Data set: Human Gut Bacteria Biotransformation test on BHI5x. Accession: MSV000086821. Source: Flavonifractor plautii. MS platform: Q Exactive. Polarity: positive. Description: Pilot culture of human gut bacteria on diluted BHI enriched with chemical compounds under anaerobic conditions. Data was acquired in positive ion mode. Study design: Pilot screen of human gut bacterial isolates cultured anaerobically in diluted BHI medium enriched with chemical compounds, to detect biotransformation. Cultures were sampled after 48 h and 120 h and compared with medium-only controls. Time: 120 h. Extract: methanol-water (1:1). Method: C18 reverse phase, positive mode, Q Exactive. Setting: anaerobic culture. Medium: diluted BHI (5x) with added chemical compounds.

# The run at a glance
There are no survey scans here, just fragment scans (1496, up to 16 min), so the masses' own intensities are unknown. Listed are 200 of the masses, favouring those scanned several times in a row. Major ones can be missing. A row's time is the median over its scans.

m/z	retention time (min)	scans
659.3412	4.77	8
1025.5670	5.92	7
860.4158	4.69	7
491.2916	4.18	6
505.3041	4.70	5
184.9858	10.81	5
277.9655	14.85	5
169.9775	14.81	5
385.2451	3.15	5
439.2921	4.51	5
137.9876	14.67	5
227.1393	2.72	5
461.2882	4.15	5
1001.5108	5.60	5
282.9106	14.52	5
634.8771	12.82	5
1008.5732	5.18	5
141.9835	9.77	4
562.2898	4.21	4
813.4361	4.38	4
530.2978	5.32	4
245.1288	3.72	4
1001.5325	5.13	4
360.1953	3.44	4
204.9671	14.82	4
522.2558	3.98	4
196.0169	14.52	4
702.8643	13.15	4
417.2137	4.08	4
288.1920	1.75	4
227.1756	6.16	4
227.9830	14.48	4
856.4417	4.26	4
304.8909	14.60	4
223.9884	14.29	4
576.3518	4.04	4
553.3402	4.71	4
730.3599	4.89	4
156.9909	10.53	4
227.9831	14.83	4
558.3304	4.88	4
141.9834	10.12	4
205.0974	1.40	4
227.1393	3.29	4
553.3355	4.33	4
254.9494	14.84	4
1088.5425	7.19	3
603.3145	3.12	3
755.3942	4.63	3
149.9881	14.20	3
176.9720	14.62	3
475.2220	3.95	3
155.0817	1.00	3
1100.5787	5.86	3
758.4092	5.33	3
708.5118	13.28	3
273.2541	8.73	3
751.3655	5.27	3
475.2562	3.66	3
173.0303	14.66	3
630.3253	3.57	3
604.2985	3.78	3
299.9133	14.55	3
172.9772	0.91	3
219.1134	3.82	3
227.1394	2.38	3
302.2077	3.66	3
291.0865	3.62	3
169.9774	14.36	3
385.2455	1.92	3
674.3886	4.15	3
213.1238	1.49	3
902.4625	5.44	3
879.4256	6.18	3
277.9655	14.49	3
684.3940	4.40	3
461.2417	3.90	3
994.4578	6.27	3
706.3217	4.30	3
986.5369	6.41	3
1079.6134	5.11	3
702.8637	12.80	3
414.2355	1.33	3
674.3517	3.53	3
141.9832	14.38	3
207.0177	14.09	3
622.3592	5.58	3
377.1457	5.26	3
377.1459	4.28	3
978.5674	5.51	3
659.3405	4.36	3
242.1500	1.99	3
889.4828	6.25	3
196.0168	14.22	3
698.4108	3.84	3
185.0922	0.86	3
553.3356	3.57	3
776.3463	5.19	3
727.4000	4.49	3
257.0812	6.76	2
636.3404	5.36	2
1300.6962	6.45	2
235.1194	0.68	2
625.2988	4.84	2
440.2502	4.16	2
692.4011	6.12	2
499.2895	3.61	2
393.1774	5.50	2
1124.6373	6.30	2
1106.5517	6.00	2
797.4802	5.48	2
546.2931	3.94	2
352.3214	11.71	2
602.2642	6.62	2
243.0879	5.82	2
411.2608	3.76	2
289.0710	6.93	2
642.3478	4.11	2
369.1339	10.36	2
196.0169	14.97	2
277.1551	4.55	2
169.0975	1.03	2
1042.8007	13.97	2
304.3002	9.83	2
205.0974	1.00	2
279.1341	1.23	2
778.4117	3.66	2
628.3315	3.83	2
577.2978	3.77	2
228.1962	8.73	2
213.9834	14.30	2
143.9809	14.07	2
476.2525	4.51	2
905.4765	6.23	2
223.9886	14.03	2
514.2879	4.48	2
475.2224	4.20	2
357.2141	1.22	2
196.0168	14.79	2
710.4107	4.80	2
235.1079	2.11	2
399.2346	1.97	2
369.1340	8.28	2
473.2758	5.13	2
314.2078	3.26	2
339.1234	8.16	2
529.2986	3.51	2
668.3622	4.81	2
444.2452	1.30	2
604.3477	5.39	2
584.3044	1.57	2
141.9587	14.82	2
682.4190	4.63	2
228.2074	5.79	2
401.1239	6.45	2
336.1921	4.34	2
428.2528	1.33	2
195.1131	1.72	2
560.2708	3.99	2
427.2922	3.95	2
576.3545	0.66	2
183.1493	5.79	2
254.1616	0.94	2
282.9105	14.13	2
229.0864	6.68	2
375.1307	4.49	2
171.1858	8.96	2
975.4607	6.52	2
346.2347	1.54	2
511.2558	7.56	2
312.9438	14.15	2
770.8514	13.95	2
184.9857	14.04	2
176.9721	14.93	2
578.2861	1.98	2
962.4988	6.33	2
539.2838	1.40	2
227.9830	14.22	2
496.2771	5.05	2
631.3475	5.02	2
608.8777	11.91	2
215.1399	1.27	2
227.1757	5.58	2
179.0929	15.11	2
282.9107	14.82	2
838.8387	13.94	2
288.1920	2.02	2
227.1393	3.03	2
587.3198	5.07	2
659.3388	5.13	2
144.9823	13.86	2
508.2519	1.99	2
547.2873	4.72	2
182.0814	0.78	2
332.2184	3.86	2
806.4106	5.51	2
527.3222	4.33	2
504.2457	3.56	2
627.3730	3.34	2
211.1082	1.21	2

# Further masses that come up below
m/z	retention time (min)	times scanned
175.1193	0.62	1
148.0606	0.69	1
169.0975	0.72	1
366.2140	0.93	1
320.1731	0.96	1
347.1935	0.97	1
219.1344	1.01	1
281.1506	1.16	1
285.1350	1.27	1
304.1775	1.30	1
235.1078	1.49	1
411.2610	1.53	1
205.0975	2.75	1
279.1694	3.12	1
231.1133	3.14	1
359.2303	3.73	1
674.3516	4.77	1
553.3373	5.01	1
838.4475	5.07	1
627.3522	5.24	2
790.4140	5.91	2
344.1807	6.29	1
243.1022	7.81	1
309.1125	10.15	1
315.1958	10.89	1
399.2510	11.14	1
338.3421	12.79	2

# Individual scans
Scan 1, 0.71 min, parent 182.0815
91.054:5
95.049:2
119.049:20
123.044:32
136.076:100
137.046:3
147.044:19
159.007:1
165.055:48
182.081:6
Putatively Tyrosine (C9H11NO3, [M+H]+): NC(Cc1ccc(O)cc1)C(=O)O.
Peak assignments: m/z 182.081 precursor; m/z 165.055 C9H9O3+ loss of NH3; m/z 147.044 C9H7O2+ loss of H2O + NH3; m/z 136.076 C8H10NO+ loss of CH2O2; m/z 123.044 C7H7O2+ loss of C2H5NO; m/z 119.049 C8H7O+ loss of CH5NO2; m/z 95.049 C6H7O+ loss of C3H5NO2; m/z 91.054 C7H7+ loss of C2H5NO3

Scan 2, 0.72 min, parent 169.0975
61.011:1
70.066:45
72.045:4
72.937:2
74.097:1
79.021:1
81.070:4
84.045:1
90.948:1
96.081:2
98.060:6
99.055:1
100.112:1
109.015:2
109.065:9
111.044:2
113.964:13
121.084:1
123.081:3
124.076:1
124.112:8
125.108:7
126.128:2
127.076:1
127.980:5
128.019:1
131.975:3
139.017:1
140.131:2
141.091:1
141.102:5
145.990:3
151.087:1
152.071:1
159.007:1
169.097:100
[M+H]+ of C8H12N2O2; best candidate, uncertain: Cyclo(-Ala-Pro), CC1N=C(O)C2CCCN2C1=O. (p = 0.70).
Candidates for C8H12N2O2 [M+H]+, with the chance of each: Cyclo(-Ala-Pro), CC1N=C(O)C2CCCN2C1=O: 70%; other: 30%
Peak assignments: m/z 169.097 precursor; m/z 141.102 C7H13N2O+ loss of CO; m/z 125.108 C7H13N2+ loss of CO2; m/z 111.044 C6H7O2+ loss of C2H6N2; m/z 109.065 C7H9O+ loss of CH4N2O; m/z 98.060 C5H8NO+ loss of C3H5NO; m/z 96.081 C6H10N+ loss of C2H3NO2; m/z 81.070 C6H9+ loss of C2H4N2O2; m/z 72.045 C3H6NO+ loss of C5H7NO; m/z 70.066 C4H8N+ loss of C4H5NO2

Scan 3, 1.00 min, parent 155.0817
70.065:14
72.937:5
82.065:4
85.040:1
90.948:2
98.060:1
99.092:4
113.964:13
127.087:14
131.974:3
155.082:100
Cyclo-prolylglycine, O=C1NCC(=O)N2CCCC12 or a close isomer (C7H10N2O2, [M+H]+). (p = 0.90). Likely class: Carboxylic acids and derivatives.
Peak assignments: m/z 155.082 precursor; m/z 127.087 C6H11N2O+ loss of CO; m/z 99.092 C5H11N2+ loss of C2O2; m/z 98.060 C5H8NO+ loss of C2H3NO; m/z 82.065 C5H8N+ loss of C2H3NO2; m/z 70.065 C4H8N+ loss of C3H3NO2

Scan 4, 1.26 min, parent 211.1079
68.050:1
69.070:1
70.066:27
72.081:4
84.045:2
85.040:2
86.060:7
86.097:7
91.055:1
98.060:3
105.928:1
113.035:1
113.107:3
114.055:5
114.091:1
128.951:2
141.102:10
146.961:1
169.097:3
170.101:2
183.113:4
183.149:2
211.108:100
[M+H]+ of C10H14N2O3; a weak lead is Cyclic-Pro-hyp, O=C1C2CC(O)CN2C(=O)C2CCCN12 or something close to it. (p = 0.69). Likely class: Carboxylic acids and derivatives.
Peak assignments: m/z 211.108 precursor; m/z 183.113 C9H15N2O2+ loss of CO; m/z 169.097 C8H13N2O2+ loss of C2H2O; m/z 141.102 C7H13N2O+ loss of C3H2O2; m/z 114.055 C5H8NO2+ loss of C5H7NO; m/z 113.107 C6H13N2+ loss of C4H2O3; m/z 113.035 C4H5N2O2+ loss of C6H10O; m/z 98.060 C5H8NO+; m/z 86.097 C5H12N+; m/z 86.060 C4H8NO+; m/z 85.040 C3H5N2O+; m/z 84.045 C4H6NO+; m/z 72.081 C4H10N+; m/z 70.066 C4H8N+

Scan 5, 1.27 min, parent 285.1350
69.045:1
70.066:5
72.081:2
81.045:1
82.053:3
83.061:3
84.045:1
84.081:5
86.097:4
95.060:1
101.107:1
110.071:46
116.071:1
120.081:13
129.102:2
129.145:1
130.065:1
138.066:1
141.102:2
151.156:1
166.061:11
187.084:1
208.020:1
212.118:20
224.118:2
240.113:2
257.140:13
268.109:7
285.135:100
[M+H]+ of C15H16N4O2; probably CYCLO(-HIS-PHE), O=C1NC(Cc2cnc[nH]2)C(=O)NC1Cc1ccccc1 or a near isomer. (p = 0.70). Likely class: Carboxylic acids and derivatives.
Peak assignments: m/z 285.135 precursor; m/z 268.109 C15H14N3O2+ loss of NH3; m/z 257.140 C14H17N4O+ loss of CO; m/z 240.113 C14H14N3O+ loss of CH3NO; m/z 224.118 C14H14N3+ loss of CH3NO2; m/z 212.118 C13H14N3+ loss of C2H3NO2; m/z 166.061 C7H8N3O2+; m/z 120.081 C8H10N+; m/z 110.071 C5H8N3+; m/z 86.097 C5H12N+; m/z 84.081 C5H10N+; m/z 83.061 C4H7N2+; m/z 72.081 C4H10N+; m/z 70.066 C4H8N+

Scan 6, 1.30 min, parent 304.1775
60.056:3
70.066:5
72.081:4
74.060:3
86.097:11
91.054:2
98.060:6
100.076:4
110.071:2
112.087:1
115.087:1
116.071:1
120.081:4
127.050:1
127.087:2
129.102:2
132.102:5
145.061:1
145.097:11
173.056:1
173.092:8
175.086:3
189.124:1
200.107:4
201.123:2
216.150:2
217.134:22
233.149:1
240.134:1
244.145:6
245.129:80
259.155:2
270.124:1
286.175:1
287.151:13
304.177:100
[M+H]+ of C15H21N5O2; probably N=C(N)NCCCC1NC(=O)C(Cc2ccccc2)NC1=O or a near isomer. (p = 0.73). Likely class: Carboxylic acids and derivatives.
Peak assignments: m/z 304.177 precursor; m/z 287.151 C15H19N4O2+ loss of NH3; m/z 245.129 C14H17N2O2+ loss of CH5N3; m/z 244.145 C14H18N3O+ loss of CH4N2O; m/z 217.134 C13H17N2O+ loss of C2H5N3O; m/z 200.107 C13H14NO+; m/z 145.097 C6H13N2O2+; m/z 132.102 C6H14NO2+; m/z 120.081 C8H10N+; m/z 100.076 C5H10NO+; m/z 98.060 C5H8NO+; m/z 86.097 C5H12N+; m/z 72.081 C4H10N+; m/z 70.066 C4H8N+

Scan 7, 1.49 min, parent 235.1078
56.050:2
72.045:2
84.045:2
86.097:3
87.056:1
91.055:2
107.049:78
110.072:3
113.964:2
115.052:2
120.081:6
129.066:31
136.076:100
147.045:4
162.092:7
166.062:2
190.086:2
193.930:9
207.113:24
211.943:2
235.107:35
[M+H]+ of C12H14N2O3; a weak lead is cyclo(L-Tyr-Ala), CC1NC(=O)C(Cc2ccc(O)cc2)NC1=O or something close to it. (p = 0.69). Likely class: Carboxylic acids and derivatives.
Peak assignments: m/z 235.107 precursor; m/z 207.113 C11H15N2O2+ loss of CO; m/z 162.092 C10H12NO+ loss of C2H3NO2; m/z 136.076 C8H10NO+ loss of C4H5NO2; m/z 129.066 C5H9N2O2+; m/z 120.081 C8H10N+; m/z 107.049 C7H7O+

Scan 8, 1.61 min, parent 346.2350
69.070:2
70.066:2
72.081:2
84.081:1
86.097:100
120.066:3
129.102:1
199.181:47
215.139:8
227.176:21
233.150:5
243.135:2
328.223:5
[M+H]+ of C16H31N3O5; a weak lead is Leu-Leu-Thr, CC(C)CC(N)C(=O)NC(CC(C)C)C(=O)NC(C(=O)O)C(C)O or something close to it. (p = 0.50). Likely class: Polypeptides.
Peak assignments: m/z 328.223 C16H30N3O4+ loss of H2O; m/z 233.150 C10H21N2O4+; m/z 227.176 C12H23N2O2+; m/z 215.139 C10H19N2O3+; m/z 199.181 C11H23N2O+; m/z 86.097 C5H12N+

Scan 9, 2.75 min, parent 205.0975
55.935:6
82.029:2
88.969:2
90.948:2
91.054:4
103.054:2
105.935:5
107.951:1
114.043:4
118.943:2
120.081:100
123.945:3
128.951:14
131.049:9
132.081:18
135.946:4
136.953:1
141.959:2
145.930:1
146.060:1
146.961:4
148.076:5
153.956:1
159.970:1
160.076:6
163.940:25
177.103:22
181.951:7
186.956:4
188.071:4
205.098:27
[M+H]+ of C11H12N2O2; a weak lead is O=C1CNC(=O)C(Cc2ccccc2)N1 or something close to it. (p = 0.55). Likely class: Carboxylic acids and derivatives.
Peak assignments: m/z 205.098 precursor; m/z 177.103 C10H13N2O+ loss of CO; m/z 160.076 C10H10NO+ loss of CH3NO; m/z 148.076 C9H10NO+ loss of C2H3NO; m/z 132.081 C9H10N+ loss of C2H3NO2; m/z 131.049 C9H7O+ loss of C2H6N2O; m/z 120.081 C8H10N+ loss of C3H3NO2; m/z 91.054 C7H7+

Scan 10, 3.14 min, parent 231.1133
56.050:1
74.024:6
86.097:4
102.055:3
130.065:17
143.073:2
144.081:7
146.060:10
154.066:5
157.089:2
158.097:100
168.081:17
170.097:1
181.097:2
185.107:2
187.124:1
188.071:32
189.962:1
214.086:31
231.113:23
C13H14N2O2, seen as [M+H]+. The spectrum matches Tetrahydroharman-3-carboxylic acid, c1ccc2c3c([nH]c2c1)C(C)NC(C(=O)O)C3 (MSI level 2). Compound class: Alkaloids and derivatives / Harmala alkaloids.
Peak assignments: m/z 231.113 precursor; m/z 214.086 C13H12NO2+ loss of NH3; m/z 188.071 C11H10NO2+ loss of C2H5N; m/z 187.124 C12H15N2+ loss of CO2; m/z 185.107 C12H13N2+ loss of CH2O2; m/z 170.097 C12H12N+ loss of CH3NO2; m/z 168.081 C12H10N+ loss of CH5NO2; m/z 158.097 C11H12N+ loss of C2H3NO2; m/z 154.066 C11H8N+ loss of C2H7NO2; m/z 146.060 C9H8NO+ loss of C4H7NO; m/z 144.081 C10H10N+ loss of C3H5NO2; m/z 130.065 C9H8N+ indolylmethyl (quinolinium); m/z 102.055 C4H8NO2+; m/z 74.024 C2H4NO2+; m/z 56.050 C3H6N+

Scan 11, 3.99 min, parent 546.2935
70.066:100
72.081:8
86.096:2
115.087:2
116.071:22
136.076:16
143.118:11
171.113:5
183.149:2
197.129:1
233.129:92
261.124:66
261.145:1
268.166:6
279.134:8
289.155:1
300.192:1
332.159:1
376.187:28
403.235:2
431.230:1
[M+H]+ of C27H39N5O7; a weak lead is CC(N)C(=O)NC(C(=O)N1CCCC1C(=O)NC(Cc1ccc(O)cc1)C(=O)N1CCCC1C(=O)O)C(C)C or something close to it. (p = 0.58). Likely class: Polypeptides.
Peak assignments: m/z 376.187 C19H26N3O5+; m/z 279.134 C14H19N2O4+; m/z 268.166 C13H22N3O3+; m/z 261.124 C14H17N2O3+; m/z 233.129 C13H17N2O2+; m/z 171.113 C8H15N2O2+; m/z 143.118 C7H15N2O+; m/z 136.076 C8H10NO+; m/z 116.071 C5H10NO2+; m/z 72.081 C4H10N+; m/z 70.066 C4H8N+

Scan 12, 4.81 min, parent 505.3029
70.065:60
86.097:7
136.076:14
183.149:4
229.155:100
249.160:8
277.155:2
[M+H]+ of C26H40N4O6; a weak lead is CCC(C)C(NC(=O)C1CCCN1C(=O)C(NC(=O)C(N)Cc1ccc(O)cc1)C(C)CC)C(=O)O or something close to it. (p = 0.53).
Peak assignments: m/z 249.160 C14H21N2O2+; m/z 229.155 C11H21N2O3+; m/z 136.076 C8H10NO+; m/z 86.097 C5H12N+; m/z 70.065 C4H8N+

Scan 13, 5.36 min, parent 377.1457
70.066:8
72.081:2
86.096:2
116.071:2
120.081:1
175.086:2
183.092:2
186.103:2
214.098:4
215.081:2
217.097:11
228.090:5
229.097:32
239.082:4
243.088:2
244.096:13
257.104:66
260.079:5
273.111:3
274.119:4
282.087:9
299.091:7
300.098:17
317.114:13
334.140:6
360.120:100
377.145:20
Likely Riboflavin, Cc1cc2nc3c(=O)[nH]c(=O)nc-3n(CC(O)C(O)C(O)CO)c2cc1C (C17H20N4O6, [M+H]+). (p = 0.83).
Candidates for C17H20N4O6 [M+H]+, with the chance of each: Riboflavin, Cc1cc2nc3c(=O)[nH]c(=O)nc-3n(CC(O)C(O)C(O)CO)c2cc1C: 83%; other: 17%
Peak assignments: m/z 377.145 precursor; m/z 360.120 C17H18N3O6+ loss of NH3; m/z 334.140 C16H20N3O5+ loss of HNCO; m/z 317.114 C16H17N2O5+ loss of CH4N2O; m/z 300.098 C15H14N3O4+ loss of C2H7NO2; m/z 282.087 C15H12N3O3+; m/z 274.119 C14H16N3O3+; m/z 257.104 C13H13N4O2+ from *Cn1c2nc(=O)[nH]c(=O)c-2nc2cc(C)c(C)cc21; m/z 244.096 C12H12N4O2+•; m/z 239.082 C14H11N2O2+; m/z 229.097 C13H13N2O2+; m/z 217.097 C12H13N2O2+; m/z 214.098 C12H12N3O+; m/z 70.066 C4H8N+

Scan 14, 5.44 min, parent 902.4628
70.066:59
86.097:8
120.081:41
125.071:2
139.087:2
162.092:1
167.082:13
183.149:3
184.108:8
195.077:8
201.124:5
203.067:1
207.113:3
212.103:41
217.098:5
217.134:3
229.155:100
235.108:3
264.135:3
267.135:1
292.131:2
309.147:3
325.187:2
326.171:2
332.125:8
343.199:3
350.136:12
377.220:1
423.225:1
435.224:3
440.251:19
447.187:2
[M+H]+ of C42H63N9O13; a weak lead is CCC(C)C(NC(=O)C1CCCN1C(=O)C(CC(N)=O)NC(=O)C1CCCN1C(=O)C(NC(=O)C(CC(=O)O)NC(=O)C(CO)NC(=O)C(N)Cc1ccccc1)C(C)CC)C(=O)O or something close to it. (p = 0.51). Likely class: Peptidomimetics.
Candidates for C42H63N9O13 [M+H]+, with the chance of each: CCC(C)C(NC(=O)C1CCCN1C(=O)C(CC(N)=O)NC(=O)C1CCCN1C(=O)C(NC(=O)C(CC(=O)O)NC(=O)C(CO)NC(=O)C(N)Cc1ccccc1)C(C)CC)C(=O)O: 28%; CCC(C)C(NC(=O)C(CC(=O)O)NC(=O)C(CO)NC(=O)C(N)Cc1ccccc1)C(=O)N1CCCC1C(=O)NC(CC(N)=O)C(=O)N1CCCC1C(=O)NC(CC(C)C)C(=O)O (in silico): 3%; other: 69%
Peak assignments: m/z 229.155 C11H21N2O3+; m/z 217.098 C12H13N2O2+; m/z 212.103 C9H14N3O3+; m/z 201.124 C9H17N2O3+; m/z 195.077 C9H11N2O3+; m/z 184.108 C8H14N3O2+; m/z 167.082 C8H11N2O2+; m/z 120.081 C8H10N+; m/z 86.097 C5H12N+; m/z 70.066 C4H8N+

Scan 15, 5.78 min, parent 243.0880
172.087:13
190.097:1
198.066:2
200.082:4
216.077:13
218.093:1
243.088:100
Neutral formula C12H10N4O2 ([M+H]+); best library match lumichrome, SMILES Cc1cc2nc3nc(O)nc(O)c3nc2cc1C.
Peak assignments: m/z 243.088 precursor; m/z 216.077 C11H10N3O2+ loss of HCN; m/z 200.082 C11H10N3O+ loss of HNCO; m/z 198.066 C11H8N3O+ loss of CH3NO; m/z 172.087 C10H10N3+ loss of C2HNO2

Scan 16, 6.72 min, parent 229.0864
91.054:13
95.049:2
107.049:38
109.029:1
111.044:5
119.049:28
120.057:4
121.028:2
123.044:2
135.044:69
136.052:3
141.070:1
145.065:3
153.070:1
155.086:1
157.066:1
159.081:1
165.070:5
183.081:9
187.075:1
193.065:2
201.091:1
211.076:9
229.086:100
Likely O=C1C=C(C=Cc2ccc(O)cc2)C=C(O)C1 (C14H12O3, [M+H]+). (p = 0.75).
Candidates for C14H12O3 [M+H]+, with the chance of each: O=C1C=C(C=Cc2ccc(O)cc2)C=C(O)C1: 75%; other: 25%
Peak assignments: m/z 229.086 precursor; m/z 211.076 C14H11O2+ loss of H2O; m/z 183.081 C13H11O+ loss of CH2O2; m/z 165.070 C13H9+ loss of CH2O2 + H2O; m/z 145.065 C10H9O+ loss of C4H4O2; m/z 135.044 C8H7O2+ from *C=CC1=CC(=O)CC(O)=C1; m/z 119.049 C8H7O+ from *C=Cc1ccc(O)cc1; m/z 111.044 C6H7O2+ from *C1=CC(=O)CC(O)=C1; m/z 107.049 C7H7O+; m/z 91.054 C7H7+ benzyl/tropylium

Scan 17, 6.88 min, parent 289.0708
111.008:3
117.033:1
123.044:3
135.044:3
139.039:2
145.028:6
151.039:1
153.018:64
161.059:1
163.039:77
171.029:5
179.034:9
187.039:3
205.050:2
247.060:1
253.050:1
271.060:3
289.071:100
[M+H]+ of C15H12O6; probably Eriodictyol, O=C1CC(c2ccc(O)c(O)c2)Oc2cc(O)cc(O)c21 or a near isomer. (p = 0.89). Likely class: Linear 1,3-diarylpropanoids.
Candidates for C15H12O6 [M+H]+, with the chance of each: Eriodictyol, O=C1CC(c2ccc(O)c(O)c2)Oc2cc(O)cc(O)c21: 47%; 2',3,4,4',6'-pentahydroxychalcone, O=C(C=Cc1ccc(O)c(O)c1)c1c(O)cc(O)cc1O: 22%; other: 31%
Peak assignments: m/z 289.071 precursor; m/z 179.034 C9H7O4+; m/z 171.029 C7H7O5+; m/z 163.039 C9H7O3+; m/z 153.018 C7H5O4+; m/z 145.028 C9H5O2+; m/z 135.044 C8H7O2+

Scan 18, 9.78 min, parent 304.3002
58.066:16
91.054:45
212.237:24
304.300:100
Benzododecinium, CCCCCCCCCCCC[N+](C)(C)Cc1ccccc1 or a close isomer (C21H38N, [M]+). (p = 0.97). Likely class: Benzene and substituted derivatives.
Peak assignments: m/z 304.300 precursor; m/z 212.237 C14H30N+ loss of C7H8; m/z 91.054 C7H7+; m/z 58.066 C3H8N+

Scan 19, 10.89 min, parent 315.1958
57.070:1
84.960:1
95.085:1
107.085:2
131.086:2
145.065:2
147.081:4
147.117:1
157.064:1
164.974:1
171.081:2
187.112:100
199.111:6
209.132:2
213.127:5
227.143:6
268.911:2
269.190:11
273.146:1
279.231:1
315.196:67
Putatively 1,4a-dimethyl-9-oxo-7-propan-2-yl-3,4,10,10a-tetrahydro-2H-phenanthrene-1-carboxylic acid (C20H26O3, [M+H]+): CC(C)c1ccc2c(c1)C(=O)CC1C(C)(C(=O)O)CCCC21C.
Peak assignments: m/z 315.196 precursor; m/z 269.190 C19H25O+ loss of CH2O2; m/z 227.143 C16H19O+ loss of C4H8O2; m/z 213.127 C15H17O+; m/z 209.132 C16H17+; m/z 199.111 C14H15O+; m/z 187.112 C13H15O+; m/z 171.081 C12H11O+; m/z 147.081 C10H11O+; m/z 145.065 C10H9O+; m/z 131.086 C10H11+

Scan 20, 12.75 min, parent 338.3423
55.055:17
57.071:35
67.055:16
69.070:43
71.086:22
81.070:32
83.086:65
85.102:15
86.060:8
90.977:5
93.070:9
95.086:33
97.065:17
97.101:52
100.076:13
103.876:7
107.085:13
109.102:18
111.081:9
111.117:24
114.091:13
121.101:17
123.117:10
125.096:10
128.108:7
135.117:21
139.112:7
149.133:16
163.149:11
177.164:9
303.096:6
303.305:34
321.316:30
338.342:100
FA 22:1 amide, C22H43NO, [M+H]+ (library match). The chain is known only by its carbons and double bonds.
Peak assignments: m/z 338.342 precursor; m/z 321.316 C22H41O+ loss of NH3; m/z 303.305 C22H39+ loss of H2O + NH3; m/z 177.164 C13H21+; m/z 163.149 C12H19+; m/z 149.133 C11H17+; m/z 139.112 C9H15O+; m/z 135.117 C10H15+; m/z 128.108 C7H14NO+; m/z 125.096 C8H13O+; m/z 123.117 C9H15+; m/z 121.101 C9H13+; m/z 114.091 C6H12NO+; m/z 111.117 C8H15+; m/z 111.081 C7H11O+; m/z 109.102 C8H13+; m/z 107.085 C8H11+; m/z 100.076 C5H10NO+; m/z 97.101 C7H13+; m/z 97.065 C6H9O+; m/z 95.086 C7H11+; m/z 93.070 C7H9+; m/z 86.060 C4H8NO+; m/z 85.102 C6H13+; m/z 83.086 C6H11+; m/z 81.070 C6H9+; m/z 71.086 C5H11+; m/z 69.070 C5H9+; m/z 67.055 C5H7+; m/z 57.071 C4H9+; m/z 55.055 C4H7+

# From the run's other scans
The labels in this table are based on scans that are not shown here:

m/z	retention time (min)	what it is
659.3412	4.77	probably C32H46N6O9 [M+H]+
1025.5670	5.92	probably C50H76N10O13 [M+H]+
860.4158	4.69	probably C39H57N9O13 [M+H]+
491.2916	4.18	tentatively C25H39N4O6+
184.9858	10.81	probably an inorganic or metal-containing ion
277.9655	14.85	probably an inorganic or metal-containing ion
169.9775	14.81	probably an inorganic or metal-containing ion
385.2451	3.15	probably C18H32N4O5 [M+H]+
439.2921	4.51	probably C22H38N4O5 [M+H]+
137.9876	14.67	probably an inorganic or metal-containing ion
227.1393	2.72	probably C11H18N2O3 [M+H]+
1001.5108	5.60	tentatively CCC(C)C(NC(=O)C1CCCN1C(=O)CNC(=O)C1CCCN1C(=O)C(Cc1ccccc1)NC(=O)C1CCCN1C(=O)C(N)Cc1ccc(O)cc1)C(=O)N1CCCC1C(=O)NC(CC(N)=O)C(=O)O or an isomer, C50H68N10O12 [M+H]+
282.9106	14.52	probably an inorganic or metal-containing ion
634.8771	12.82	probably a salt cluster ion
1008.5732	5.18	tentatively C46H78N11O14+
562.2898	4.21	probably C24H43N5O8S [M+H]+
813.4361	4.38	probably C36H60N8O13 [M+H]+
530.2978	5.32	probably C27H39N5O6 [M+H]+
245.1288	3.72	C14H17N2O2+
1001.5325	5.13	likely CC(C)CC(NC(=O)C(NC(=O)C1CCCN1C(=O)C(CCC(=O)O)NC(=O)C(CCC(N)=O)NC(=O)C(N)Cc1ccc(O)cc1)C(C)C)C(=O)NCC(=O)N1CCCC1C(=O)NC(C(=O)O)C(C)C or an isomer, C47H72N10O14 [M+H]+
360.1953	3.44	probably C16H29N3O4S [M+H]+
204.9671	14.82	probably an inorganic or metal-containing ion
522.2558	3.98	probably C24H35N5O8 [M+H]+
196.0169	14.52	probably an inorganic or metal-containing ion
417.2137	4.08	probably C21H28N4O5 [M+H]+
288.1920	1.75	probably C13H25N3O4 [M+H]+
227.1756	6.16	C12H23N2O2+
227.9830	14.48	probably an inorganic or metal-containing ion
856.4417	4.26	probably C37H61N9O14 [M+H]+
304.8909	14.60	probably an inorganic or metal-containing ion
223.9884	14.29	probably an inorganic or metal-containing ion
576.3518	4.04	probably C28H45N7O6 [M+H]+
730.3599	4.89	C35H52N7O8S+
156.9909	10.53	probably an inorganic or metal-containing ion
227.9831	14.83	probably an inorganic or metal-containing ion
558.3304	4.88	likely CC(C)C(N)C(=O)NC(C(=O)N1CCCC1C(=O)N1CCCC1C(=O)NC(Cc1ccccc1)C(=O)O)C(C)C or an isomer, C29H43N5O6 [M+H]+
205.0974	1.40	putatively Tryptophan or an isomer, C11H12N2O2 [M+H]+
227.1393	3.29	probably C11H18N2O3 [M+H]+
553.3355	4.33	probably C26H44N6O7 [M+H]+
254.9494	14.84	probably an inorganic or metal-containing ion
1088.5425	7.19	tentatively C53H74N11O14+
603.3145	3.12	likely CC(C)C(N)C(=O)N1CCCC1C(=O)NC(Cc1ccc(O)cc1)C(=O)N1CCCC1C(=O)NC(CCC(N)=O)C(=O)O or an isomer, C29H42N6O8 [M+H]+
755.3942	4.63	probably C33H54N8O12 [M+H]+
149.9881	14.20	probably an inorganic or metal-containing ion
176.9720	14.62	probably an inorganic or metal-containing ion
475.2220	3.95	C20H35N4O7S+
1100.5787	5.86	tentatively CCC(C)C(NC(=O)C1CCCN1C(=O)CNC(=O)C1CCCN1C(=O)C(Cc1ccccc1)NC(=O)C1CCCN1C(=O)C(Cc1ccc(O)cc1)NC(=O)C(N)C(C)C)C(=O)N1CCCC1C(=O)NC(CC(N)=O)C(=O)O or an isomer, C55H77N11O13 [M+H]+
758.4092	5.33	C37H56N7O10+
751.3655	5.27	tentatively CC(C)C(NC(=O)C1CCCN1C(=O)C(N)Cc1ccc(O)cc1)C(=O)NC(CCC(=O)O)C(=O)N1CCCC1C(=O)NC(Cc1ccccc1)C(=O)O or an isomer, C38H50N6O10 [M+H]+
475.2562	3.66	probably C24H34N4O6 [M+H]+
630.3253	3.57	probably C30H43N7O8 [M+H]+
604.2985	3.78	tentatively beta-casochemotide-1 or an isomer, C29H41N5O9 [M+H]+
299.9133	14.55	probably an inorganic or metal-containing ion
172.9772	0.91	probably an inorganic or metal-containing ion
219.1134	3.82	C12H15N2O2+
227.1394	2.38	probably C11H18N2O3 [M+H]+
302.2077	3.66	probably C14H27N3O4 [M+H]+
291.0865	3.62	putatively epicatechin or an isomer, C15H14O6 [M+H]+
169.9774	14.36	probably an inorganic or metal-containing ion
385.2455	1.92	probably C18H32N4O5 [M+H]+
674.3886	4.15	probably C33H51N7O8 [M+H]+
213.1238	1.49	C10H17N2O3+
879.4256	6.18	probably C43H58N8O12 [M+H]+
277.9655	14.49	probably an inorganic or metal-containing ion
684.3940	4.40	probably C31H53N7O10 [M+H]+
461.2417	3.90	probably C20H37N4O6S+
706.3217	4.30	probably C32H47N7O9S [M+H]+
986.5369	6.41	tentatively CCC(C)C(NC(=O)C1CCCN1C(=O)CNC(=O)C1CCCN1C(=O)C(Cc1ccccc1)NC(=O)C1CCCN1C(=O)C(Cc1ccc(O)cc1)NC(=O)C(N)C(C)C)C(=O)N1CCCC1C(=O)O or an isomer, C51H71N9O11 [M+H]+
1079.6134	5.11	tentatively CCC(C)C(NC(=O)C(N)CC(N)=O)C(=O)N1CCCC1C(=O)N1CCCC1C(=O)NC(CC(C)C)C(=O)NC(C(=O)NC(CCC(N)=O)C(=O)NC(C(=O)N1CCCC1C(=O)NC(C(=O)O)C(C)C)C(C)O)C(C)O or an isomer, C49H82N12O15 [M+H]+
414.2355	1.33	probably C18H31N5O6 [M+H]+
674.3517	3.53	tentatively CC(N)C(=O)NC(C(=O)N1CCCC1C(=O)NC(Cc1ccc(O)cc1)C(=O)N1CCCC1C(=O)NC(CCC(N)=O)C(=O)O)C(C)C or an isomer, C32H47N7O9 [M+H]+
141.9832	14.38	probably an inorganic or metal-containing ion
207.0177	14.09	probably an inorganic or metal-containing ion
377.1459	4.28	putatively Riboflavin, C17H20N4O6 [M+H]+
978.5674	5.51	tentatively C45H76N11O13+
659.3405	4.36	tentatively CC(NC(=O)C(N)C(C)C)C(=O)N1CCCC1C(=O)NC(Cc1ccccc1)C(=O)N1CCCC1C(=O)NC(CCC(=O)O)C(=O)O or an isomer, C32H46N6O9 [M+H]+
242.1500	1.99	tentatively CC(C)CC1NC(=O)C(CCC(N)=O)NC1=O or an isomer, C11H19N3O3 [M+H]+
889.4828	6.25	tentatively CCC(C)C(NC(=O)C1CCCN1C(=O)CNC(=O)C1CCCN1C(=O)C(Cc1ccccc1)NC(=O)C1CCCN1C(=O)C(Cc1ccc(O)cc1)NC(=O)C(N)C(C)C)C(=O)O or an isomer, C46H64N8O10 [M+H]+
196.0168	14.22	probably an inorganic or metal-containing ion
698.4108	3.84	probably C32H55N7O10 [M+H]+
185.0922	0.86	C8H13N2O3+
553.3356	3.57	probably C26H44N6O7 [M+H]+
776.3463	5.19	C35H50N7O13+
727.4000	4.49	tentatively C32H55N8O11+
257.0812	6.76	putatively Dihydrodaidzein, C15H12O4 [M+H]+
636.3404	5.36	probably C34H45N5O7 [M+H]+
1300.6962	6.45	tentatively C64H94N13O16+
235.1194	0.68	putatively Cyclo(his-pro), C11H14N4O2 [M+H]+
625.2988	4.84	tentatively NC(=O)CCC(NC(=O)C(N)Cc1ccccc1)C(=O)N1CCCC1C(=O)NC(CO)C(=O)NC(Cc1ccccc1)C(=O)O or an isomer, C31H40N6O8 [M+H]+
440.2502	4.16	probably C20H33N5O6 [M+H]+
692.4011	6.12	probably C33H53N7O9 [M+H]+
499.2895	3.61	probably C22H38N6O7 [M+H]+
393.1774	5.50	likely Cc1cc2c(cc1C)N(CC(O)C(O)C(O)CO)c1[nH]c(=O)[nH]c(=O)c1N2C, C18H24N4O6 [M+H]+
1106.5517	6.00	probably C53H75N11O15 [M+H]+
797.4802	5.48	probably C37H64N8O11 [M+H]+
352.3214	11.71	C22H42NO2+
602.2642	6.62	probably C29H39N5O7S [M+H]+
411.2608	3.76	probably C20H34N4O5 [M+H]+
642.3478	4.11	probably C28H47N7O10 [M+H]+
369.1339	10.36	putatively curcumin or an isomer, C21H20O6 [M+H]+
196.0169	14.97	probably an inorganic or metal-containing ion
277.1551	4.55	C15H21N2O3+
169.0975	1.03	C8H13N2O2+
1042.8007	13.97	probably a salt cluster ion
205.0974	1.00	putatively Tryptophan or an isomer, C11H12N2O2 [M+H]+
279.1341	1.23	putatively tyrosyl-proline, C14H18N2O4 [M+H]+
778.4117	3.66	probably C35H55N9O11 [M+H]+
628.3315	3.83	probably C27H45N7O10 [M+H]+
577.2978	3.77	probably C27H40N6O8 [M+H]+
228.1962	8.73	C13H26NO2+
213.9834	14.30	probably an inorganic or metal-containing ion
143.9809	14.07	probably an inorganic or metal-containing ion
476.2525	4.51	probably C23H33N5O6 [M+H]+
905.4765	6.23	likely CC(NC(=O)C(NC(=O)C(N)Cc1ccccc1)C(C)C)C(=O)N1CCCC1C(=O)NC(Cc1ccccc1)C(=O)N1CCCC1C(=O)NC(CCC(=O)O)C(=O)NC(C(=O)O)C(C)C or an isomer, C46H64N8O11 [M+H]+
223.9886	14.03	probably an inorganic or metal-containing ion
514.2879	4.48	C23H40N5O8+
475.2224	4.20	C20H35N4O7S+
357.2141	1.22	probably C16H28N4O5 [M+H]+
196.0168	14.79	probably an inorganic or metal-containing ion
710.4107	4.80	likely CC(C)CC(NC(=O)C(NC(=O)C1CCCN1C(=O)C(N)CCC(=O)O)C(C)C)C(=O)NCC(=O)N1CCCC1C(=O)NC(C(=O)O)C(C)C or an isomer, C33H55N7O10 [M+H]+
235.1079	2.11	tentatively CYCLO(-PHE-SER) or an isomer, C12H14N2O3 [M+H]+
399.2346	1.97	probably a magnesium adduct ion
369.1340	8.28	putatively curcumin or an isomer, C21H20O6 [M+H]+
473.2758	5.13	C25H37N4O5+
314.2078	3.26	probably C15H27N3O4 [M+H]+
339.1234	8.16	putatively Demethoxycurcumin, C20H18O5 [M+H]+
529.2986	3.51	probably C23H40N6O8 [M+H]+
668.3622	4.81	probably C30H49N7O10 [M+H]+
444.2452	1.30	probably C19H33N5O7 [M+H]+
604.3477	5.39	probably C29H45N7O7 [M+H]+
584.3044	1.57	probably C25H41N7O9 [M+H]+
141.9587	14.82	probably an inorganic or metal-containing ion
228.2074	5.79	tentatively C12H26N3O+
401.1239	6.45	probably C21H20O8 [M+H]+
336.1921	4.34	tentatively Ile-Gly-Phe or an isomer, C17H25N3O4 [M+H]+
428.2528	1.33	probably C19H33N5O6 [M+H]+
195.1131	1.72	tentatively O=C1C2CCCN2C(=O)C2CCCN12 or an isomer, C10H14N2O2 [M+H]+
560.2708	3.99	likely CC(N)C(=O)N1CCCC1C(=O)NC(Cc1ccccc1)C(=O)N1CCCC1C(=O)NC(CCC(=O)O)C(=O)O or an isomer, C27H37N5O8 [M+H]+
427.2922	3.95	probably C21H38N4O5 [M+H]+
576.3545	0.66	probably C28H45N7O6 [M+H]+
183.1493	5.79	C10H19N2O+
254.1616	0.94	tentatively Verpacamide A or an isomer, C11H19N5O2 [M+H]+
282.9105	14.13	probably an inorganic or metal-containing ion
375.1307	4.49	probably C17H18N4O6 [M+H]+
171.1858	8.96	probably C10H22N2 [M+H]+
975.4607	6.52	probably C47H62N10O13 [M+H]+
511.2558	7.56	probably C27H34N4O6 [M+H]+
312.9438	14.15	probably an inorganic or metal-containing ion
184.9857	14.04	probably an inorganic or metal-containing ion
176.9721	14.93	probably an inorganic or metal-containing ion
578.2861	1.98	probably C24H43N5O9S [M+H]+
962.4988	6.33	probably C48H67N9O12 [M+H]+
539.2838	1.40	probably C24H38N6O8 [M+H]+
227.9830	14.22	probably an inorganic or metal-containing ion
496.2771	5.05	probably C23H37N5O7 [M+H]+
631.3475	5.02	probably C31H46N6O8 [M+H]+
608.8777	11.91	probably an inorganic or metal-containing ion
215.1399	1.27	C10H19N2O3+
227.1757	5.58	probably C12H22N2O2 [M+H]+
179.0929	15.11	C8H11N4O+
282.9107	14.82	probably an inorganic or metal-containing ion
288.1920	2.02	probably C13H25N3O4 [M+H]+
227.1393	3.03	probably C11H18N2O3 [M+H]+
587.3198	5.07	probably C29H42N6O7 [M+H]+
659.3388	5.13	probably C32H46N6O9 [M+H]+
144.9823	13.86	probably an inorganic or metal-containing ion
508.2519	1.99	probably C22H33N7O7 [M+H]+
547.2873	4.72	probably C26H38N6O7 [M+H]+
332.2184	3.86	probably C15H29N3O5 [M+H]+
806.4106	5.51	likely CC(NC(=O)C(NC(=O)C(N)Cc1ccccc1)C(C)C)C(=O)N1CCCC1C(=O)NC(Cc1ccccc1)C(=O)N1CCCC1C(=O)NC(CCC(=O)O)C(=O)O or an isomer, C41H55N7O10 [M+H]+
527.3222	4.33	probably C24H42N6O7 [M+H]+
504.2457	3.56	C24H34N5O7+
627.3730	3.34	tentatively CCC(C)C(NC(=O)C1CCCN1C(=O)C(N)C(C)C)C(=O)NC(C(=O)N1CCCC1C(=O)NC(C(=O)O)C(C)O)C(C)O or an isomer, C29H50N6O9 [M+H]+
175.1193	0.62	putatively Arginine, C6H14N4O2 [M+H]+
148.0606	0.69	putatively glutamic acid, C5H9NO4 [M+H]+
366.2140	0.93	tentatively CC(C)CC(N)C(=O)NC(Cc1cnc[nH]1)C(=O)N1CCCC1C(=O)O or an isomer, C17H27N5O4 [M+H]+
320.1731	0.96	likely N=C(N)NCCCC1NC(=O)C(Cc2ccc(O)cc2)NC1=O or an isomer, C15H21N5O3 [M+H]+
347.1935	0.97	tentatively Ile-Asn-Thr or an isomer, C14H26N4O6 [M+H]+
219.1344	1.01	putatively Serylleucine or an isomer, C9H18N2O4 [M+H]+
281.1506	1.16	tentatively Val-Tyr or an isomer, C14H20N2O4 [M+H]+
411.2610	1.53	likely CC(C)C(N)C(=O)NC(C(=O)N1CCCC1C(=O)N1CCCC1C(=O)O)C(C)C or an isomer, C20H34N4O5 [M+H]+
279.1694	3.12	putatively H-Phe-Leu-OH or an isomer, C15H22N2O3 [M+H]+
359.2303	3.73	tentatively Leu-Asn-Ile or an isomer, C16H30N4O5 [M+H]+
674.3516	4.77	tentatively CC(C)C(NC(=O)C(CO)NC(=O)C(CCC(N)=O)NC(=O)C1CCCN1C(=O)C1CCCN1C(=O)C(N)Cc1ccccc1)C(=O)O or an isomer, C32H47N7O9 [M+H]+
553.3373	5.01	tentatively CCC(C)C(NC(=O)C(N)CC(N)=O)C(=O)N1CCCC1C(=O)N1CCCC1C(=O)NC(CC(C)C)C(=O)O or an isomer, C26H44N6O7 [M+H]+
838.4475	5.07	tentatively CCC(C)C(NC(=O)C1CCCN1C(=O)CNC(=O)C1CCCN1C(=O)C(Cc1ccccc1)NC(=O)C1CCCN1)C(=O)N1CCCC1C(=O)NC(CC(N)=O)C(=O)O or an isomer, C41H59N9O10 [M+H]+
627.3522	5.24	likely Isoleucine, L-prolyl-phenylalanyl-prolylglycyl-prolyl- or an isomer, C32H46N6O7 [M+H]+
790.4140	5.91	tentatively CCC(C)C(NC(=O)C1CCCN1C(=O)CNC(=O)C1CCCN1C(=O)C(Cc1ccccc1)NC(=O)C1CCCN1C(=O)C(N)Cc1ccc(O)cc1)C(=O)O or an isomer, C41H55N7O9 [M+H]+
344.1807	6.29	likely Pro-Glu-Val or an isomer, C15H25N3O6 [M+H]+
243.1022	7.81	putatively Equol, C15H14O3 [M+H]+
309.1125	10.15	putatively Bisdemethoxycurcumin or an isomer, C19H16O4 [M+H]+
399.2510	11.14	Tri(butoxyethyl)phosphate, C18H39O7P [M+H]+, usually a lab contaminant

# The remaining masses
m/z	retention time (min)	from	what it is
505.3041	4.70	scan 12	tentatively CCC(C)C(NC(=O)C1CCCN1C(=O)C(NC(=O)C(N)Cc1ccc(O)cc1)C(C)CC)C(=O)O or an isomer, C26H40N4O6 [M+H]+
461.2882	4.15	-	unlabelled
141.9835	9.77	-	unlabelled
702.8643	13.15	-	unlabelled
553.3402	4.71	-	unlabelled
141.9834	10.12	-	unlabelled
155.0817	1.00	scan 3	Cyclo-prolylglycine or an isomer, C7H10N2O2 [M+H]+
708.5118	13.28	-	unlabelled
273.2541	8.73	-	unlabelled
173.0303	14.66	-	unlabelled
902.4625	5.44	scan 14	tentatively CCC(C)C(NC(=O)C1CCCN1C(=O)C(CC(N)=O)NC(=O)C1CCCN1C(=O)C(NC(=O)C(CC(=O)O)NC(=O)C(CO)NC(=O)C(N)Cc1ccccc1)C(C)CC)C(=O)O or an isomer, C42H63N9O13 [M+H]+
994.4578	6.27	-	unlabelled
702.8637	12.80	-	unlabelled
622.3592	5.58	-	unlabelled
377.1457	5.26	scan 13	likely Riboflavin, C17H20N4O6 [M+H]+
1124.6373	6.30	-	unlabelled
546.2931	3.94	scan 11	tentatively CC(N)C(=O)NC(C(=O)N1CCCC1C(=O)NC(Cc1ccc(O)cc1)C(=O)N1CCCC1C(=O)O)C(C)C or an isomer, C27H39N5O7 [M+H]+
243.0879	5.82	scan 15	putatively lumichrome, C12H10N4O2 [M+H]+
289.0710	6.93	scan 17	likely Eriodictyol or an isomer, C15H12O6 [M+H]+
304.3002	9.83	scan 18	Benzododecinium or an isomer, C21H38N [M]+, usually a lab contaminant
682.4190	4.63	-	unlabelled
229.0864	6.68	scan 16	likely O=C1C=C(C=Cc2ccc(O)cc2)C=C(O)C1, C14H12O3 [M+H]+
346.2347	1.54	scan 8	tentatively Leu-Leu-Thr or an isomer, C16H31N3O5 [M+H]+
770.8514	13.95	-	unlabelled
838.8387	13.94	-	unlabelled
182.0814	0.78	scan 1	putatively Tyrosine, C9H11NO3 [M+H]+
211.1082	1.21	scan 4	tentatively Cyclic-Pro-hyp or an isomer, C10H14N2O3 [M+H]+
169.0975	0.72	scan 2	tentatively Cyclo(-Ala-Pro), C8H12N2O2 [M+H]+
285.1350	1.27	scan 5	likely CYCLO(-HIS-PHE) or an isomer, C15H16N4O2 [M+H]+
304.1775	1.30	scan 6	likely N=C(N)NCCCC1NC(=O)C(Cc2ccccc2)NC1=O or an isomer, C15H21N5O2 [M+H]+
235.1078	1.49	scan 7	tentatively cyclo(L-Tyr-Ala) or an isomer, C12H14N2O3 [M+H]+
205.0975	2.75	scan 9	tentatively O=C1CNC(=O)C(Cc2ccccc2)N1 or an isomer, C11H12N2O2 [M+H]+
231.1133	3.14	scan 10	putatively Tetrahydroharman-3-carboxylic acid, C13H14N2O2 [M+H]+
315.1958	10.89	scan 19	putatively 1,4a-dimethyl-9-oxo-7-propan-2-yl-3,4,10,10a-tetrahydro-2H-phenanthrene-1-carboxylic acid, C20H26O3 [M+H]+
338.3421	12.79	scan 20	putatively FA 22:1 amide, C22H43NO [M+H]+, usually a lab contaminant

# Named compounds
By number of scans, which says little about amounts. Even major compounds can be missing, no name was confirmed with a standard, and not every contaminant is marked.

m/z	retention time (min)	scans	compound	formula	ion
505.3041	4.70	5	tentatively CCC(C)C(NC(=O)C1CCCN1C(=O)C(NC(=O)C(N)Cc1ccc(O)cc1)C(C)CC)C(=O)O or an isomer	C26H40N4O6	[M+H]+
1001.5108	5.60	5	tentatively CCC(C)C(NC(=O)C1CCCN1C(=O)CNC(=O)C1CCCN1C(=O)C(Cc1ccccc1)NC(=O)C1CCCN1C(=O)C(N)Cc1ccc(O)cc1)C(=O)N1CCCC1C(=O)NC(CC(N)=O)C(=O)O or an isomer	C50H68N10O12	[M+H]+
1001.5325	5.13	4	likely CC(C)CC(NC(=O)C(NC(=O)C1CCCN1C(=O)C(CCC(=O)O)NC(=O)C(CCC(N)=O)NC(=O)C(N)Cc1ccc(O)cc1)C(C)C)C(=O)NCC(=O)N1CCCC1C(=O)NC(C(=O)O)C(C)C or an isomer	C47H72N10O14	[M+H]+
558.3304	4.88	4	likely CC(C)C(N)C(=O)NC(C(=O)N1CCCC1C(=O)N1CCCC1C(=O)NC(Cc1ccccc1)C(=O)O)C(C)C or an isomer	C29H43N5O6	[M+H]+
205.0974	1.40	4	putatively Tryptophan or an isomer	C11H12N2O2	[M+H]+
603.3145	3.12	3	likely CC(C)C(N)C(=O)N1CCCC1C(=O)NC(Cc1ccc(O)cc1)C(=O)N1CCCC1C(=O)NC(CCC(N)=O)C(=O)O or an isomer	C29H42N6O8	[M+H]+
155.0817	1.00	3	Cyclo-prolylglycine or an isomer	C7H10N2O2	[M+H]+
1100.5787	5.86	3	tentatively CCC(C)C(NC(=O)C1CCCN1C(=O)CNC(=O)C1CCCN1C(=O)C(Cc1ccccc1)NC(=O)C1CCCN1C(=O)C(Cc1ccc(O)cc1)NC(=O)C(N)C(C)C)C(=O)N1CCCC1C(=O)NC(CC(N)=O)C(=O)O or an isomer	C55H77N11O13	[M+H]+
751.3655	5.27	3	tentatively CC(C)C(NC(=O)C1CCCN1C(=O)C(N)Cc1ccc(O)cc1)C(=O)NC(CCC(=O)O)C(=O)N1CCCC1C(=O)NC(Cc1ccccc1)C(=O)O or an isomer	C38H50N6O10	[M+H]+
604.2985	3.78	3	tentatively beta-casochemotide-1 or an isomer	C29H41N5O9	[M+H]+
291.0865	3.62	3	putatively epicatechin or an isomer	C15H14O6	[M+H]+
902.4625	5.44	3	tentatively CCC(C)C(NC(=O)C1CCCN1C(=O)C(CC(N)=O)NC(=O)C1CCCN1C(=O)C(NC(=O)C(CC(=O)O)NC(=O)C(CO)NC(=O)C(N)Cc1ccccc1)C(C)CC)C(=O)O or an isomer	C42H63N9O13	[M+H]+
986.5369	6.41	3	tentatively CCC(C)C(NC(=O)C1CCCN1C(=O)CNC(=O)C1CCCN1C(=O)C(Cc1ccccc1)NC(=O)C1CCCN1C(=O)C(Cc1ccc(O)cc1)NC(=O)C(N)C(C)C)C(=O)N1CCCC1C(=O)O or an isomer	C51H71N9O11	[M+H]+
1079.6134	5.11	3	tentatively CCC(C)C(NC(=O)C(N)CC(N)=O)C(=O)N1CCCC1C(=O)N1CCCC1C(=O)NC(CC(C)C)C(=O)NC(C(=O)NC(CCC(N)=O)C(=O)NC(C(=O)N1CCCC1C(=O)NC(C(=O)O)C(C)C)C(C)O)C(C)O or an isomer	C49H82N12O15	[M+H]+
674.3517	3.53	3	tentatively CC(N)C(=O)NC(C(=O)N1CCCC1C(=O)NC(Cc1ccc(O)cc1)C(=O)N1CCCC1C(=O)NC(CCC(N)=O)C(=O)O)C(C)C or an isomer	C32H47N7O9	[M+H]+
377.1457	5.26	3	likely Riboflavin	C17H20N4O6	[M+H]+
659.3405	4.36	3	tentatively CC(NC(=O)C(N)C(C)C)C(=O)N1CCCC1C(=O)NC(Cc1ccccc1)C(=O)N1CCCC1C(=O)NC(CCC(=O)O)C(=O)O or an isomer	C32H46N6O9	[M+H]+
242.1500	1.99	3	tentatively CC(C)CC1NC(=O)C(CCC(N)=O)NC1=O or an isomer	C11H19N3O3	[M+H]+
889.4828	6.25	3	tentatively CCC(C)C(NC(=O)C1CCCN1C(=O)CNC(=O)C1CCCN1C(=O)C(Cc1ccccc1)NC(=O)C1CCCN1C(=O)C(Cc1ccc(O)cc1)NC(=O)C(N)C(C)C)C(=O)O or an isomer	C46H64N8O10	[M+H]+
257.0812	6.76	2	putatively Dihydrodaidzein	C15H12O4	[M+H]+
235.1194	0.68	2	putatively Cyclo(his-pro)	C11H14N4O2	[M+H]+
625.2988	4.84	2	tentatively NC(=O)CCC(NC(=O)C(N)Cc1ccccc1)C(=O)N1CCCC1C(=O)NC(CO)C(=O)NC(Cc1ccccc1)C(=O)O or an isomer	C31H40N6O8	[M+H]+
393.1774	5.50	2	likely Cc1cc2c(cc1C)N(CC(O)C(O)C(O)CO)c1[nH]c(=O)[nH]c(=O)c1N2C	C18H24N4O6	[M+H]+
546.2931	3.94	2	tentatively CC(N)C(=O)NC(C(=O)N1CCCC1C(=O)NC(Cc1ccc(O)cc1)C(=O)N1CCCC1C(=O)O)C(C)C or an isomer	C27H39N5O7	[M+H]+
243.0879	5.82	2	putatively lumichrome	C12H10N4O2	[M+H]+
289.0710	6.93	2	likely Eriodictyol or an isomer	C15H12O6	[M+H]+
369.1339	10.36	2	putatively curcumin or an isomer	C21H20O6	[M+H]+
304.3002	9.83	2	Benzododecinium or an isomer, usually a lab contaminant	C21H38N	[M]+
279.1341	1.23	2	putatively tyrosyl-proline	C14H18N2O4	[M+H]+
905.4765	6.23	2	likely CC(NC(=O)C(NC(=O)C(N)Cc1ccccc1)C(C)C)C(=O)N1CCCC1C(=O)NC(Cc1ccccc1)C(=O)N1CCCC1C(=O)NC(CCC(=O)O)C(=O)NC(C(=O)O)C(C)C or an isomer	C46H64N8O11	[M+H]+
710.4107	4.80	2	likely CC(C)CC(NC(=O)C(NC(=O)C1CCCN1C(=O)C(N)CCC(=O)O)C(C)C)C(=O)NCC(=O)N1CCCC1C(=O)NC(C(=O)O)C(C)C or an isomer	C33H55N7O10	[M+H]+
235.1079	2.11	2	tentatively CYCLO(-PHE-SER) or an isomer	C12H14N2O3	[M+H]+
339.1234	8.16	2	putatively Demethoxycurcumin	C20H18O5	[M+H]+
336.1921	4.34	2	tentatively Ile-Gly-Phe or an isomer	C17H25N3O4	[M+H]+
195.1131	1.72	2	tentatively O=C1C2CCCN2C(=O)C2CCCN12 or an isomer	C10H14N2O2	[M+H]+
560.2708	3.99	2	likely CC(N)C(=O)N1CCCC1C(=O)NC(Cc1ccccc1)C(=O)N1CCCC1C(=O)NC(CCC(=O)O)C(=O)O or an isomer	C27H37N5O8	[M+H]+
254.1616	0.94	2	tentatively Verpacamide A or an isomer	C11H19N5O2	[M+H]+
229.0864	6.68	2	likely O=C1C=C(C=Cc2ccc(O)cc2)C=C(O)C1	C14H12O3	[M+H]+
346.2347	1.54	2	tentatively Leu-Leu-Thr or an isomer	C16H31N3O5	[M+H]+
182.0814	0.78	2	putatively Tyrosine	C9H11NO3	[M+H]+
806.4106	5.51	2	likely CC(NC(=O)C(NC(=O)C(N)Cc1ccccc1)C(C)C)C(=O)N1CCCC1C(=O)NC(Cc1ccccc1)C(=O)N1CCCC1C(=O)NC(CCC(=O)O)C(=O)O or an isomer	C41H55N7O10	[M+H]+
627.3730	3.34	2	tentatively CCC(C)C(NC(=O)C1CCCN1C(=O)C(N)C(C)C)C(=O)NC(C(=O)N1CCCC1C(=O)NC(C(=O)O)C(C)O)C(C)O or an isomer	C29H50N6O9	[M+H]+
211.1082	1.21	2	tentatively Cyclic-Pro-hyp or an isomer	C10H14N2O3	[M+H]+
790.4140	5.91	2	tentatively CCC(C)C(NC(=O)C1CCCN1C(=O)CNC(=O)C1CCCN1C(=O)C(Cc1ccccc1)NC(=O)C1CCCN1C(=O)C(N)Cc1ccc(O)cc1)C(=O)O or an isomer	C41H55N7O9	[M+H]+
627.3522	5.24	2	likely Isoleucine, L-prolyl-phenylalanyl-prolylglycyl-prolyl- or an isomer	C32H46N6O7	[M+H]+
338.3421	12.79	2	putatively FA 22:1 amide, usually a lab contaminant	C22H43NO	[M+H]+
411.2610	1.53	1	likely CC(C)C(N)C(=O)NC(C(=O)N1CCCC1C(=O)N1CCCC1C(=O)O)C(C)C or an isomer	C20H34N4O5	[M+H]+
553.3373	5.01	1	tentatively CCC(C)C(NC(=O)C(N)CC(N)=O)C(=O)N1CCCC1C(=O)N1CCCC1C(=O)NC(CC(C)C)C(=O)O or an isomer	C26H44N6O7	[M+H]+
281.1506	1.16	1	tentatively Val-Tyr or an isomer	C14H20N2O4	[M+H]+
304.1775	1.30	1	likely N=C(N)NCCCC1NC(=O)C(Cc2ccccc2)NC1=O or an isomer	C15H21N5O2	[M+H]+
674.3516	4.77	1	tentatively CC(C)C(NC(=O)C(CO)NC(=O)C(CCC(N)=O)NC(=O)C1CCCN1C(=O)C1CCCN1C(=O)C(N)Cc1ccccc1)C(=O)O or an isomer	C32H47N7O9	[M+H]+
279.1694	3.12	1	putatively H-Phe-Leu-OH or an isomer	C15H22N2O3	[M+H]+
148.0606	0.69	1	putatively glutamic acid	C5H9NO4	[M+H]+
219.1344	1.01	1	putatively Serylleucine or an isomer	C9H18N2O4	[M+H]+
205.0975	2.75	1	tentatively O=C1CNC(=O)C(Cc2ccccc2)N1 or an isomer	C11H12N2O2	[M+H]+
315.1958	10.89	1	putatively 1,4a-dimethyl-9-oxo-7-propan-2-yl-3,4,10,10a-tetrahydro-2H-phenanthrene-1-carboxylic acid	C20H26O3	[M+H]+
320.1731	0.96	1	likely N=C(N)NCCCC1NC(=O)C(Cc2ccc(O)cc2)NC1=O or an isomer	C15H21N5O3	[M+H]+
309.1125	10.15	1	putatively Bisdemethoxycurcumin or an isomer	C19H16O4	[M+H]+
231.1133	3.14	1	putatively Tetrahydroharman-3-carboxylic acid	C13H14N2O2	[M+H]+
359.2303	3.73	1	tentatively Leu-Asn-Ile or an isomer	C16H30N4O5	[M+H]+
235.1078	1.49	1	tentatively cyclo(L-Tyr-Ala) or an isomer	C12H14N2O3	[M+H]+
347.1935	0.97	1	tentatively Ile-Asn-Thr or an isomer	C14H26N4O6	[M+H]+
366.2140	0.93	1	tentatively CC(C)CC(N)C(=O)NC(Cc1cnc[nH]1)C(=O)N1CCCC1C(=O)O or an isomer	C17H27N5O4	[M+H]+
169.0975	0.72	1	tentatively Cyclo(-Ala-Pro)	C8H12N2O2	[M+H]+
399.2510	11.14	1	Tri(butoxyethyl)phosphate, usually a lab contaminant	C18H39O7P	[M+H]+
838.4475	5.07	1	tentatively CCC(C)C(NC(=O)C1CCCN1C(=O)CNC(=O)C1CCCN1C(=O)C(Cc1ccccc1)NC(=O)C1CCCN1)C(=O)N1CCCC1C(=O)NC(CC(N)=O)C(=O)O or an isomer	C41H59N9O10	[M+H]+
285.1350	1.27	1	likely CYCLO(-HIS-PHE) or an isomer	C15H16N4O2	[M+H]+
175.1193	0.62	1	putatively Arginine	C6H14N4O2	[M+H]+
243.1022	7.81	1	putatively Equol	C15H14O3	[M+H]+
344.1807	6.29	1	likely Pro-Glu-Val or an isomer	C15H25N3O6	[M+H]+